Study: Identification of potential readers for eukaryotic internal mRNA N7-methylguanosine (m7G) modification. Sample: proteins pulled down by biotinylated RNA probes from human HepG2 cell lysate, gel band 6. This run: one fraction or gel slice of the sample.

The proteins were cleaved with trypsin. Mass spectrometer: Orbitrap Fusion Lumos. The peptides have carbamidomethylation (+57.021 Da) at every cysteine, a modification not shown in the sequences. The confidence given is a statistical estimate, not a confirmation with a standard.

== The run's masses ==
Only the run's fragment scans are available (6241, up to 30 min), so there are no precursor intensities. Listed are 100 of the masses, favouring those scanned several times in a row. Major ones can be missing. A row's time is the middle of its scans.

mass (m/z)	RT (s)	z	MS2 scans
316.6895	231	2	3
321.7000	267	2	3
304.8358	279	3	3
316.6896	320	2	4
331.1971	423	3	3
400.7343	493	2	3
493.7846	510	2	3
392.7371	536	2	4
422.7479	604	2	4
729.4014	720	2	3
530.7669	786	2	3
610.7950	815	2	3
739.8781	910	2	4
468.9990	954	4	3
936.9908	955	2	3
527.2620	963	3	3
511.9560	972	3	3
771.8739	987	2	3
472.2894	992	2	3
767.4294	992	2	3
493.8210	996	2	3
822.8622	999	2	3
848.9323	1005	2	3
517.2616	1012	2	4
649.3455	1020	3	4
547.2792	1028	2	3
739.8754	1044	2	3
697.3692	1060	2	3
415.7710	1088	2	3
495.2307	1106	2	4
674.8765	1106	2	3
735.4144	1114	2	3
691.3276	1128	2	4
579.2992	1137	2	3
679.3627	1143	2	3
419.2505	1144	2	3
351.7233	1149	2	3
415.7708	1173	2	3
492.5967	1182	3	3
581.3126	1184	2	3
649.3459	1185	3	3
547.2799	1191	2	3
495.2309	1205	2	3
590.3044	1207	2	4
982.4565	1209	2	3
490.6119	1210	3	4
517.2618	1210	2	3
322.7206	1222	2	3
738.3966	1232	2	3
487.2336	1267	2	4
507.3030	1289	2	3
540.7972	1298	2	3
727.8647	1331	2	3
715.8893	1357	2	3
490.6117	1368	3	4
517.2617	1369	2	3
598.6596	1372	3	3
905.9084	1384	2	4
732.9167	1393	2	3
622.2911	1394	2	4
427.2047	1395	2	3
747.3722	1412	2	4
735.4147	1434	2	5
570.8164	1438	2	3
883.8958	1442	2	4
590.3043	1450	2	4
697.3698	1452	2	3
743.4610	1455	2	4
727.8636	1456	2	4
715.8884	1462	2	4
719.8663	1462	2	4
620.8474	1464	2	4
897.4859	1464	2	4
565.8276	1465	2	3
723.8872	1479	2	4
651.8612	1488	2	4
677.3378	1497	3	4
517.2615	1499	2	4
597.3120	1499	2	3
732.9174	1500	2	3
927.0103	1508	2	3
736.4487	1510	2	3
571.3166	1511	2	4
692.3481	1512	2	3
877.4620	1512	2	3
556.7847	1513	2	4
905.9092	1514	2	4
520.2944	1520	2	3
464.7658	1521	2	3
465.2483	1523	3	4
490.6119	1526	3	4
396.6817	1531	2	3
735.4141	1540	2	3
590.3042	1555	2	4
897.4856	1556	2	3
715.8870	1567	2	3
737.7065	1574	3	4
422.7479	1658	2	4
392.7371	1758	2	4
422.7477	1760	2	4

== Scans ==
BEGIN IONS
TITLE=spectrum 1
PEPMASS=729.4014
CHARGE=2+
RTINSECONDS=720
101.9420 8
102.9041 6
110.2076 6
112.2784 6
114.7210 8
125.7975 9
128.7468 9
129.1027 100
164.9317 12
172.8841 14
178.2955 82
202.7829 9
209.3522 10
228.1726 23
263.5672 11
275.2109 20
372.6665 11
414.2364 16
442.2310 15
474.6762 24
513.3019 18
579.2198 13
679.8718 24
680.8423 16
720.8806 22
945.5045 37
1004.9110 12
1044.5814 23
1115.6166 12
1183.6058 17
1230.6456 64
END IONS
ID: VKDAVEQQGEVKK
Match probability: 99%
From: Cell growth-regulating nucleolar protein (LYAR, Q9NX58)
Annotation:
| m/z | ion |
|---|---|
| 129.1027 | y1-18 |
| 1230.6456 | y11 |
| 945.5045 | y8 |
| 679.8718 | y12^2 |
| 1044.5814 | y9 |
| 228.1726 | b2 |
| 275.2109 | y2 |
| 513.3019 | b5 |
| 1183.6058 | b11 |
| 414.2364 | b4 |
| 1115.6166 | y10 |

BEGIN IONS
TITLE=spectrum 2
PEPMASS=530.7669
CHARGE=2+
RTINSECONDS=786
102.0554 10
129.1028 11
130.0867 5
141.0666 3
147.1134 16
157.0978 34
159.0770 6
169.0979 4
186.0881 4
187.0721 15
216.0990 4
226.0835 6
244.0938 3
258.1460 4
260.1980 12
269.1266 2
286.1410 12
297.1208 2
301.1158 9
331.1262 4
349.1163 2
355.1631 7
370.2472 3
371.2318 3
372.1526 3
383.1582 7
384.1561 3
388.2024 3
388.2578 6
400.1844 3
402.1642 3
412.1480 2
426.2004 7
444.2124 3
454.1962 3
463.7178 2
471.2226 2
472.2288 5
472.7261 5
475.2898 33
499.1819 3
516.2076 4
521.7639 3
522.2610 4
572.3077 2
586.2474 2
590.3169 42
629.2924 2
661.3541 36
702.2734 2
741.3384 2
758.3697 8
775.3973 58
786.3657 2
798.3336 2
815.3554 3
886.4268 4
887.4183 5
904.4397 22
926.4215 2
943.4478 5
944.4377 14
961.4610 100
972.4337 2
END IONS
ID: VGENADSQIK
Match probability: 99%
From: Histone H1.0 (H1-0, P07305)
Annotation:
| m/z | ion |
|---|---|
| 961.4610 | y9 |
| 775.3973 | y7 |
| 590.3169 | y5 |
| 661.3541 | y6 |
| 157.0978 | b2 |
| 475.2898 | y4 |
| 904.4397 | y8 |
| 147.1134 | y1 |
| 187.0721 | internal GE |
| 944.4377 | y9-17 |
| 286.1410 | b3 |
| 260.1980 | y2 |
| 129.1028 | a2 |
| 102.0554 | Imm-E |
| 301.1158 | internal GEN |
| 758.3697 | y7-17 |
| 383.1582 | b4-17 |
| 226.0835 | internal EN-18 |
| 159.0770 | internal GE-28 |
| 388.2578 | y3 |
| 887.4183 | y8-17 |
| 130.0867 | y1-17 |
| 472.7261 | y9-17^2 |
| 472.2288 | y9-18^2 |
| 943.4478 | y9-18 |
| 886.4268 | y8-18 |
| 522.2610 | precursor-17^2 |
| 258.1460 | a3 |
| 186.0881 | internal NA |
| 331.1262 | internal DSQ |
| 216.0990 | internal SQ |
| 244.0938 | internal EN |
| 400.1844 | b4 |
| 372.1526 | internal GENA |
| 454.1962 | b5-17 |
| 521.7639 | precursor-18^2 |
| 371.2318 | y3-17 |
| 444.2124 | y8-17^2 |
| 402.1642 | internal ADSQ |
| 388.2024 | y7^2 |
| 370.2472 | y3-18 |
| 471.2226 | b5 |
| 572.3077 | y5-18 |
| 586.2474 | b6 |

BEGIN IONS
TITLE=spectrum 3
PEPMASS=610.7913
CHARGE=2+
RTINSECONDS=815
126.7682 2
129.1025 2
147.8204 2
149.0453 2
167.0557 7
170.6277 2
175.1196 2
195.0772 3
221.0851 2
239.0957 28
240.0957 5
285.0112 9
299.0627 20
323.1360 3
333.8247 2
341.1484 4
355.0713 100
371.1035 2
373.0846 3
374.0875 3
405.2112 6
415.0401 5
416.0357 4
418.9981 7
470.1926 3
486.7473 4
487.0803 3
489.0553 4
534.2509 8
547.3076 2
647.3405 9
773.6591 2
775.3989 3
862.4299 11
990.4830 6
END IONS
ID: ETQSQLETER
Match probability: 99%
From: Desmoplakin (DSP, P15924)
Annotation:
| m/z | ion |
|---|---|
| 862.4299 | y7 |
| 647.3405 | y5 |
| 534.2509 | y4 |
| 405.2112 | y3 |
| 990.4830 | y8 |
| 341.1484 | b3-18 |
| 486.7473 | y8-18^2 |
| 775.3989 | y6 |
| 175.1196 | y1 |

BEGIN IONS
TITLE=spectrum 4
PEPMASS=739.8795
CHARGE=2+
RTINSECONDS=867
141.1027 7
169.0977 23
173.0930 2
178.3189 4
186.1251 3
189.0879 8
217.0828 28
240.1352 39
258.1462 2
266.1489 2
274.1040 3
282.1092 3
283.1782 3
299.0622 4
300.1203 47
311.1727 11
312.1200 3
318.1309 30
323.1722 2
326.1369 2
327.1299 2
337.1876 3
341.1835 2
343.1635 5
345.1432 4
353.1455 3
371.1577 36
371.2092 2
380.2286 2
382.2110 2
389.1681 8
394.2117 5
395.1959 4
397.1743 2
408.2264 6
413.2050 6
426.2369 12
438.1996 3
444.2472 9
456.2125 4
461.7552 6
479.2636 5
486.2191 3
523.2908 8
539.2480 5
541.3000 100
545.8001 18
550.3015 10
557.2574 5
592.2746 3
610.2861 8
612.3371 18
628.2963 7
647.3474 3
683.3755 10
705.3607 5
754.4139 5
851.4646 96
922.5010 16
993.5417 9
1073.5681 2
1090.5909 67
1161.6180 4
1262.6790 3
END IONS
ID: SETAPAAPAAAPPAEK
Match probability: 99%
From: Histone H1.2 (H1-2, P16403)
Annotation:
| m/z | ion |
|---|---|
| 541.3000 | y5 |
| 851.4646 | y9 |
| 1090.5909 | y12 |
| 300.1203 | b3-18 |
| 240.1352 | internal APA |
| 371.1577 | b4-18 |
| 318.1309 | b3 |
| 217.0828 | b2 |
| 169.0977 | internal AP |
| 612.3371 | y6 |
| 545.8001 | y12^2 |
| 922.5010 | y10 |
| 426.2369 | y9^2 |
| 311.1727 | internal APAA |
| 683.3755 | y7 |
| 993.5417 | y11 |
| 444.2472 | y4 |
| 610.2861 | b7-18 |
| 189.0879 | a2 |
| 389.1681 | b4 |
| 523.2908 | y5-18 |
| 141.1027 | internal AP-28 |
| 628.2963 | b7 |
| 408.2264 | internal PAAPA |
| 461.7552 | y10^2 |
| 539.2480 | b6-18 |
| 557.2574 | b6 |
| 479.2636 | internal PAAPAA |
| 754.4139 | y8 |
| 395.1959 | internal PPAE |
| 337.1876 | internal PAAP |
| 1262.6790 | y14 |
| 486.2191 | b5 |
| 173.0930 | internal TA |
| 258.1462 | y2-18 |
| 341.1835 | internal TAPA |
| 1073.5681 | y12-17 |
| 266.1489 | internal APP |

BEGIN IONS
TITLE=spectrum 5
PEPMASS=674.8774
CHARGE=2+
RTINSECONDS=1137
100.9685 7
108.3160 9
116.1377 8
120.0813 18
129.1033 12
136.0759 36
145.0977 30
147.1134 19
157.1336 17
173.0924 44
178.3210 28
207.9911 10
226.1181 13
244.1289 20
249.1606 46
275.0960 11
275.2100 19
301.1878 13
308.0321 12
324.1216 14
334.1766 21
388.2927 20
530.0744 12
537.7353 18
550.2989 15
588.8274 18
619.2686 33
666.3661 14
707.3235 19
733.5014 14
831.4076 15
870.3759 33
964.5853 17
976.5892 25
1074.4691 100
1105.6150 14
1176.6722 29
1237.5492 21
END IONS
ID: TAAENEFVVLKK
Match probability: 85%
Lower-ranked matches: ATAENEFVVLKK (confidence 10%)
The evidence is split between these peptides.
From: Keratin, type II cytoskeletal 79 (KRT79, Q5XKE5) (or a close relative), a common contaminant
Annotation under the best match:
| m/z | ion |
|---|---|
| 173.0924 | b2 |
| 145.0977 | a2 |
| 1176.6722 | y10 |
| 976.5892 | y8 |
| 388.2927 | y3 |
| 244.1289 | b3 |
| 147.1134 | y1 |
| 275.2100 | y2 |
| 588.8274 | y10^2 |
| 120.0813 | Imm-F |
| 1105.6150 | y9 |
| 666.3661 | precursor-17^2 |
| 733.5014 | y6 |
| 226.1181 | b3-18 |
| 129.1033 | y1-18 |

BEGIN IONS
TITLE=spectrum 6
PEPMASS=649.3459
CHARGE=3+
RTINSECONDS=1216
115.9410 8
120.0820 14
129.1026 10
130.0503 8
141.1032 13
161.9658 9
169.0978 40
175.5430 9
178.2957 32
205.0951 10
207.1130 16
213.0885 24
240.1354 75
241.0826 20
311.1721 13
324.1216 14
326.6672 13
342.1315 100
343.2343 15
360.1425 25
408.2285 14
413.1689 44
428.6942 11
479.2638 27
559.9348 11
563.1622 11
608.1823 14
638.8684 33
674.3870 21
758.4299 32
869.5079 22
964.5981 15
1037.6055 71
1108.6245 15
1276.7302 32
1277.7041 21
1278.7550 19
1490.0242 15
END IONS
ID: [+42.0106]-SETAPAAPAAPAPAEKTPVK
Match probability: 90%
From: Histone H1.4 (H1-4, P10412)
Annotation:
| m/z | ion |
|---|---|
| 342.1315 | b3-18 |
| 240.1354 | internal APA |
| 1037.6055 | y10 |
| 413.1689 | b4-18 |
| 169.0978 | internal AP |
| 638.8684 | y13^2 |
| 758.4299 | y16^2 |
| 1276.7302 | y13 |
| 479.2638 | internal PAAPAA |
| 360.1425 | b3 |
| 869.5079 | y8 |
| 674.3870 | y14^2 |
| 241.0826 | b2-18 |
| 1108.6245 | y11 |
| 343.2343 | y3 |
| 408.2285 | internal PAAPA |
| 141.1032 | internal AP-28 |
| 311.1721 | internal APAA |
| 129.1026 | y1-18 |
| 130.0503 | b1 |

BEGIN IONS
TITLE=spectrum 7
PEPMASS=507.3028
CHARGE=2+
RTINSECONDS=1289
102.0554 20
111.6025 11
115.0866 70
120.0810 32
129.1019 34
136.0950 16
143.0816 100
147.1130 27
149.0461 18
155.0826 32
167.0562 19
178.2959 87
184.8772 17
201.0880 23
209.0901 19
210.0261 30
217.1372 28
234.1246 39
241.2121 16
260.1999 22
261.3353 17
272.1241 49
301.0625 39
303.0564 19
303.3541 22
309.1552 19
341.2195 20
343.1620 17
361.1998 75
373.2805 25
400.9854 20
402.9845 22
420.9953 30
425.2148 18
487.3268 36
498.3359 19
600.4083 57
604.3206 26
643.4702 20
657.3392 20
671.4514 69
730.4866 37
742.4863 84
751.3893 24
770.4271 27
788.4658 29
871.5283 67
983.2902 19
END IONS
ID: AAEAAINILK
Match probability: 99%
From: Interferon-inducible double-stranded RNA-dependent protein kinase activator A (PRKRA, O75569)
Annotation:
| m/z | ion |
|---|---|
| 143.0816 | b2 |
| 742.4863 | y7 |
| 115.0866 | a2 |
| 671.4514 | y6 |
| 871.5283 | y8 |
| 600.4083 | y5 |
| 272.1241 | b3 |
| 487.3268 | y4 |
| 129.1019 | y1-18 |
| 147.1130 | y1 |
| 373.2805 | y3 |
| 260.1999 | y2 |
| 102.0554 | Imm-E |
| 341.2195 | internal INI |
| 343.1620 | b4 |

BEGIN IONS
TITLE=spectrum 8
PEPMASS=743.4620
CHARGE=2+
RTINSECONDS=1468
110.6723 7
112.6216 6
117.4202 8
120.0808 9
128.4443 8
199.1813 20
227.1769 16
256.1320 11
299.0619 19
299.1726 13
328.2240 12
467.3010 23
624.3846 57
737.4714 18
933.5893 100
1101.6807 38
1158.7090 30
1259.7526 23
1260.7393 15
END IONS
ID: IITGPAPVLPPAALR
Match probability: 90%
From: KH domain-containing RNA-binding protein QKI (QKI, Q96PU8)
Annotation:
| m/z | ion |
|---|---|
| 933.5893 | y9 |
| 624.3846 | y6 |
| 1101.6807 | y11 |
| 1158.7090 | y12 |
| 467.3010 | y9^2 |
| 1259.7526 | y13 |
| 199.1813 | a2 |
| 737.4714 | y7 |
| 227.1769 | b2 |
| 328.2240 | b3 |
| 256.1320 | internal TGP |

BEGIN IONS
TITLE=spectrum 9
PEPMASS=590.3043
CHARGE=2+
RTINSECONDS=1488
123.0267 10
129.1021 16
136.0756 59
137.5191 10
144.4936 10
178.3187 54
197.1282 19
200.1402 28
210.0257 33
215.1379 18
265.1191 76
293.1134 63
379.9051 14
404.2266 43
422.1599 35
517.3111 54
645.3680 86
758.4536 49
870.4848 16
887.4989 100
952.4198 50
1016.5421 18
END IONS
ID: YEELQITAGR
Match probability: 99%
From: Keratin, type II cytoskeletal 1 (KRT1, P04264) (or a close relative), a common contaminant
Annotation:
| m/z | ion |
|---|---|
| 887.4989 | y8 |
| 645.3680 | y6 |
| 265.1191 | a2 |
| 293.1134 | b2 |
| 136.0756 | Imm-Y |
| 517.3111 | y5 |
| 758.4536 | y7 |
| 404.2266 | y4 |
| 422.1599 | b3 |
| 197.1282 | internal IT-18 |
| 1016.5421 | y9 |
| 215.1379 | internal IT |

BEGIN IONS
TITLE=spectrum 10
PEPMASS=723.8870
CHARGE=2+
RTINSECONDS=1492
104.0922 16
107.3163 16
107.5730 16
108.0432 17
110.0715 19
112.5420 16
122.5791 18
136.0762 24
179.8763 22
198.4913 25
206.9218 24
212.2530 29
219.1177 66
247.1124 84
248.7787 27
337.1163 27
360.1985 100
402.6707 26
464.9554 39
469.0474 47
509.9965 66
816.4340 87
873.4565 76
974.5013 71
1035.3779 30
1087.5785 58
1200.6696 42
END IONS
ID: M[+15.9949]VIITGPPEAQFK
Match probability: 90%
From: Insulin-like growth factor 2 mRNA-binding protein 1 (IGF2BP1, Q9NZI8) (or a close relative)
Annotation:
| m/z | ion |
|---|---|
| 360.1985 | b3 |
| 816.4340 | y7 |
| 247.1124 | b2 |
| 873.4565 | y8 |
| 974.5013 | y9 |
| 219.1177 | a2 |
| 1087.5785 | y10 |
| 1200.6696 | y11 |

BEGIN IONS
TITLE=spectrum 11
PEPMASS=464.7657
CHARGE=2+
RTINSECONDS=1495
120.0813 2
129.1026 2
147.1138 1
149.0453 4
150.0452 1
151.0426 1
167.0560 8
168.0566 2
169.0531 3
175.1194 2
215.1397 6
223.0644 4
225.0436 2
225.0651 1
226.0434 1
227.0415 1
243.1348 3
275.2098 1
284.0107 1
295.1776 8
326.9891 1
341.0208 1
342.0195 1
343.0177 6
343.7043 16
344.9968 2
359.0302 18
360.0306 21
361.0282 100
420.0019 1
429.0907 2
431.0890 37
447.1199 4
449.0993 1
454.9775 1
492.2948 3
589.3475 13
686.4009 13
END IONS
ID: IEPPGLFR
Match probability: 95%
From: DNA topoisomerase 1 (TOP1, P11387) (or a close relative)
Annotation:
| m/z | ion |
|---|---|
| 343.7043 | y6^2 |
| 589.3475 | y5 |
| 686.4009 | y6 |
| 295.1776 | y5^2 |
| 215.1397 | a2 |
| 243.1348 | b2 |
| 492.2948 | y4 |
| 120.0813 | Imm-F |
| 175.1194 | y1 |

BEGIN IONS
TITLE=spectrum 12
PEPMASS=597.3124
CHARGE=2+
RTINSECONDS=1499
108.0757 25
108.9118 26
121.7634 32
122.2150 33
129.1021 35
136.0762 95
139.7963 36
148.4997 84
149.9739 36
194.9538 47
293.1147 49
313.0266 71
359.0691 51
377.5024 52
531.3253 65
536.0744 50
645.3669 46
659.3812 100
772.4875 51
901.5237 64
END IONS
ID: YEELQVTVGR
Match probability: 90%
From: Keratin, type II cytoskeletal 2 epidermal (KRT2, P35908) (or a close relative), a common contaminant
Annotation:
| m/z | ion |
|---|---|
| 659.3812 | y6 |
| 136.0762 | Imm-Y |
| 531.3253 | y5 |
| 901.5237 | y8 |
| 293.1147 | b2 |

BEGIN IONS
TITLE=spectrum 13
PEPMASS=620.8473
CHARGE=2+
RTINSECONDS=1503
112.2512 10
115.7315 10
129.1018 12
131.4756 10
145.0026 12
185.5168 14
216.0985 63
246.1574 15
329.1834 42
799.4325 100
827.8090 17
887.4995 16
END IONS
ID: TNIIPVIEDAR
Match probability: 85%
Lower-ranked matches: TNIIPVLEDAR (confidence 5%)
The I/L forms fit the peaks equally well.
From: rRNA 2'-O-methyltransferase fibrillarin (FBL, P22087) (or a close relative)
Annotation under the best match:
| m/z | ion |
|---|---|
| 799.4325 | y7 |
| 216.0985 | b2 |
| 329.1834 | b3 |
| 246.1574 | y2 |

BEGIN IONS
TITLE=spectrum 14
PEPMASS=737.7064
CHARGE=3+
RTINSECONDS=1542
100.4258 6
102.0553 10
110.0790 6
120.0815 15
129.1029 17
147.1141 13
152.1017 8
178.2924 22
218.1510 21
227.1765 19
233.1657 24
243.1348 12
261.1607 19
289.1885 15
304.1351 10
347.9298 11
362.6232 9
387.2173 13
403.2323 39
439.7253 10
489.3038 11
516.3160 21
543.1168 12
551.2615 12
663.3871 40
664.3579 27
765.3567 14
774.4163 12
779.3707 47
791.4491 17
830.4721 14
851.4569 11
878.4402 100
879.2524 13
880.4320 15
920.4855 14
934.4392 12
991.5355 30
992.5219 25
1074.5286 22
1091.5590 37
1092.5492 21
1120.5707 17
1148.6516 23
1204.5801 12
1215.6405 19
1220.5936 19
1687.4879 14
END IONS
ID: LGEHNIDVLEGNEQFINAAK
Match probability: 99%
From: Trypsin (P00761, Sus scrofa), a common contaminant
Annotation:
| m/z | ion |
|---|---|
| 878.4402 | b8 |
| 779.3707 | b7 |
| 663.3871 | y6 |
| 403.2323 | y4 |
| 1091.5590 | y10 |
| 991.5355 | b9 |
| 233.1657 | internal FI-28 |
| 1074.5286 | y10-17 |
| 516.3160 | y5 |
| 218.1510 | y2 |
| 1220.5936 | y11 |
| 261.1607 | internal FI |
| 129.1029 | y1-18 |
| 791.4491 | y7 |
| 1120.5707 | b10 |
| 120.0815 | Imm-F |
| 289.1885 | y3 |
| 920.4855 | y8 |
| 147.1141 | y1 |
| 243.1348 | internal LE |
| 551.2615 | b5 |
| 774.4163 | y7-17 |
| 439.7253 | b8^2 |
| 102.0553 | Imm-E |

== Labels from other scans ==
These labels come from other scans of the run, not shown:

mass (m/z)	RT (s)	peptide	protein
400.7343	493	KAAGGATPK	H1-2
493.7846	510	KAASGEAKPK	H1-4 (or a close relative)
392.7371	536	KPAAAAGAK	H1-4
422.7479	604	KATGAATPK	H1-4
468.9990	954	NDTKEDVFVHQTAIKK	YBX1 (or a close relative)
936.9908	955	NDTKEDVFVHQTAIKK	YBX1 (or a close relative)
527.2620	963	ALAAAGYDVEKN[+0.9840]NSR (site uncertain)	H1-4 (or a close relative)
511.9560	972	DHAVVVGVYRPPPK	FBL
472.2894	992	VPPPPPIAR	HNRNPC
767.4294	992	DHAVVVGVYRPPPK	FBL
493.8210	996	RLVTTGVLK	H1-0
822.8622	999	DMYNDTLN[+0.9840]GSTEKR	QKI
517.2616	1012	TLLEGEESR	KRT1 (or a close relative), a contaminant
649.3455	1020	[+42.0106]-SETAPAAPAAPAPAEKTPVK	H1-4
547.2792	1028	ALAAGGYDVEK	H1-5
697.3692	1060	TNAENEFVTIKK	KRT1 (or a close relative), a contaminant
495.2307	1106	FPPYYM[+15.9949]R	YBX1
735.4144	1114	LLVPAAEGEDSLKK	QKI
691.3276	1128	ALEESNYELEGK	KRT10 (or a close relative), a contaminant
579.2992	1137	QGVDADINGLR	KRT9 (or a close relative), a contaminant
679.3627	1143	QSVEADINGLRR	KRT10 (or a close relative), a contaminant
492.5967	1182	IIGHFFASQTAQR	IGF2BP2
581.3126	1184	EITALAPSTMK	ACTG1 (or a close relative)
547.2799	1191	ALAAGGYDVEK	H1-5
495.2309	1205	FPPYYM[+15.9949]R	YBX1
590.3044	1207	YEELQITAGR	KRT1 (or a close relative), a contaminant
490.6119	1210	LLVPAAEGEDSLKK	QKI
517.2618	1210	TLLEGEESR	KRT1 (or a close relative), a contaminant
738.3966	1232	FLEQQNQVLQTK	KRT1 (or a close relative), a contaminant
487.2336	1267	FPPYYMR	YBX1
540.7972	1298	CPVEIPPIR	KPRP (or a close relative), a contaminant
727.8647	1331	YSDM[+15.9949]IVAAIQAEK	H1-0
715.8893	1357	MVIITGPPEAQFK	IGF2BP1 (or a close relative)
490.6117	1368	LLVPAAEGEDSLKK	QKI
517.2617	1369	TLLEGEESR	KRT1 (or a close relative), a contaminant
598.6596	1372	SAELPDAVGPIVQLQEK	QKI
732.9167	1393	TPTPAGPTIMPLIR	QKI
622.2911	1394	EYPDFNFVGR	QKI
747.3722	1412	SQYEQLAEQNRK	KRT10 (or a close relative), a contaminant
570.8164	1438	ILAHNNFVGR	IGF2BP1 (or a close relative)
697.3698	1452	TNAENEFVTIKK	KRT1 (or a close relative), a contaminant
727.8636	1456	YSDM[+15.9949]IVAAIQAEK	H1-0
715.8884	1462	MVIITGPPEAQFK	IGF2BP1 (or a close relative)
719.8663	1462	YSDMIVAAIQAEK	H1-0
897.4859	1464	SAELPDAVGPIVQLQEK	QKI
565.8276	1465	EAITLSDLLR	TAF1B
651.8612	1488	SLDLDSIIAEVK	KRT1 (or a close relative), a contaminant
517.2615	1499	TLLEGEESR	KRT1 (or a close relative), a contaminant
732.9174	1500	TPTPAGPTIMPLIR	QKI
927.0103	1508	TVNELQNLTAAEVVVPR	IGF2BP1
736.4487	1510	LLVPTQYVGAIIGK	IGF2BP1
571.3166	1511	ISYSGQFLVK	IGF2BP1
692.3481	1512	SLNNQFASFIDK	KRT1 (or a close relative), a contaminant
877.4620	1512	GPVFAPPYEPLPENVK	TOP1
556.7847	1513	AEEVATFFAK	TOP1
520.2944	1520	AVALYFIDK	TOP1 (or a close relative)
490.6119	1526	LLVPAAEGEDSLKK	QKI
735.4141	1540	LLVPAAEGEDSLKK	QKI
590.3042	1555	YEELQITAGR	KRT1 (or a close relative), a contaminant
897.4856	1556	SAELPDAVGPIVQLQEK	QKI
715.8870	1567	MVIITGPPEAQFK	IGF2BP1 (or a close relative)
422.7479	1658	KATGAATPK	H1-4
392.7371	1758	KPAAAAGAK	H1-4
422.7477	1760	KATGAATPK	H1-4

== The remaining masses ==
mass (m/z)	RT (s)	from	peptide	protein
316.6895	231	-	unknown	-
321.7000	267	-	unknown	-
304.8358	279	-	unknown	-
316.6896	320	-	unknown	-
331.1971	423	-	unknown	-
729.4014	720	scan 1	VKDAVEQQGEVKK	LYAR
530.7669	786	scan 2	VGENADSQIK	H1-0
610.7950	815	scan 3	ETQSQLETER	DSP
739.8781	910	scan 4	SETAPAAPAAAPPAEK	H1-2
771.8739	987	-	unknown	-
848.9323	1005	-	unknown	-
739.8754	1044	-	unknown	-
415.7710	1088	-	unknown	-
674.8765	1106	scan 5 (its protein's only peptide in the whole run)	TAAENEFVVLKK	KRT79 (or a close relative), a contaminant (rests on one peptide)
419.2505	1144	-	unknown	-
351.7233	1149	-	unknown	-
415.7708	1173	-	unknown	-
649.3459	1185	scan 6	[+42.0106]-SETAPAAPAAPAPAEKTPVK	H1-4
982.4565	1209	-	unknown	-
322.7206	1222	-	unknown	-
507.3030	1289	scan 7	AAEAAINILK	PRKRA
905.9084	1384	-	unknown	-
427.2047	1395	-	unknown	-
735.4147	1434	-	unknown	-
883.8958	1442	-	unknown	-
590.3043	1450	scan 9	YEELQITAGR	KRT1 (or a close relative), a contaminant
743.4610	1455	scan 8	IITGPAPVLPPAALR	QKI
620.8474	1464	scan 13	TNIIPVIEDAR	FBL (or a close relative)
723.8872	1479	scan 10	M[+15.9949]VIITGPPEAQFK	IGF2BP1 (or a close relative)
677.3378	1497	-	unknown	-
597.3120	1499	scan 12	YEELQVTVGR	KRT2 (or a close relative), a contaminant
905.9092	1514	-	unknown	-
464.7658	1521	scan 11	IEPPGLFR	TOP1 (or a close relative)
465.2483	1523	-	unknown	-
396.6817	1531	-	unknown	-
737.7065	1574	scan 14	LGEHNIDVLEGNEQFINAAK	Trypsin (P00761) of Sus scrofa, a contaminant

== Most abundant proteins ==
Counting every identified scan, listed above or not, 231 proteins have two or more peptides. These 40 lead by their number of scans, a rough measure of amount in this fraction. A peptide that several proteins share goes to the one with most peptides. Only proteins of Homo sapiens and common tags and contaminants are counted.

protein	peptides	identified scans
Histone H1.4 (H1-4, P10412)	36	292
Keratin, type II cytoskeletal 1 (KRT1, P04264), a common contaminant	42	128
KH domain-containing RNA-binding protein QKI (QKI, Q96PU8)	23	122
Keratin, type I cytoskeletal 10 (KRT10, P13645), a common contaminant	34	114
Cell growth-regulating nucleolar protein (LYAR, Q9NX58)	45	110
Actin, cytoplasmic 2 (ACTG1, P63261)	25	105
Streptavidin (P22629, Streptomyces avidinii), a common contaminant	9	93
Insulin-like growth factor 2 mRNA-binding protein 1 (IGF2BP1, Q9NZI8)	33	91
Trypsin (P00761, Sus scrofa), a common contaminant	13	80
Histone H1.0 (H1-0, P07305)	18	77
Y-box-binding protein 1 (YBX1, P67809)	21	76
Histone H1.5 (H1-5, P16401)	16	64
DNA topoisomerase 1 (TOP1, P11387)	31	59
Keratin, type II cytoskeletal 2 epidermal (KRT2, P35908), a common contaminant	37	55
rRNA 2'-O-methyltransferase fibrillarin (FBL, P22087)	19	51
Keratin, type I cytoskeletal 9 (KRT9, P35527), a common contaminant	21	48
Interferon-inducible double-stranded RNA-dependent protein kinase activator A (PRKRA, O75569)	26	46
Zinc finger protein 346 (ZNF346, Q9UL40)	13	36
Keratin, type I cytoskeletal 14 (KRT14, P02533), a common contaminant	23	35
Lysine-rich nucleolar protein 1 (KNOP1, Q1ED39)	23	33
Histone H1.2 (H1-2, P16403)	8	32
Keratin, type II cytoskeletal 5 (KRT5, P13647), a common contaminant	21	29
Interleukin enhancer-binding factor 2 (ILF2, Q12905)	16	29
ATP-dependent RNA helicase A (DHX9, Q08211)	23	28
TATA box-binding protein-associated factor RNA polymerase I subunit A (TAF1A, Q15573)	19	28
Double-stranded RNA-binding protein Staufen homolog 1 (STAU1, O95793)	18	26
p21-activated protein kinase-interacting protein 1 (PAK1IP1, Q9NWT1)	14	25
TATA box-binding protein-associated factor RNA polymerase I subunit D (TAF1D, Q9H5J8)	17	24
Methylcrotonoyl-CoA carboxylase beta chain, mitochondrial (MCCC2, Q9HCC0)	16	23
Surfeit locus protein 6 (SURF6, O75683)	15	22
Pyruvate carboxylase, mitochondrial (PC, P11498)	17	21
Lupus La protein (SSB, P05455)	12	21
Insulin-like growth factor 2 mRNA-binding protein 2 (IGF2BP2, Q9Y6M1)	17	20
H/ACA ribonucleoprotein complex subunit DKC1 (DKC1, O60832)	16	19
Trifunctional enzyme subunit beta, mitochondrial (HADHB, P55084)	14	19
Insulin-like growth factor 2 mRNA-binding protein 3 (IGF2BP3, O00425)	18	18
RISC-loading complex subunit TARBP2 (TARBP2, Q15633)	14	18
Dehydrogenase/reductase SDR family member 2, mitochondrial (DHRS2, Q13268)	12	18
U3 small nucleolar ribonucleoprotein protein IMP4 (IMP4, Q96G21)	12	18
Zinc finger CCHC domain-containing protein 17 (ZCCHC17, Q9NP64)	11	18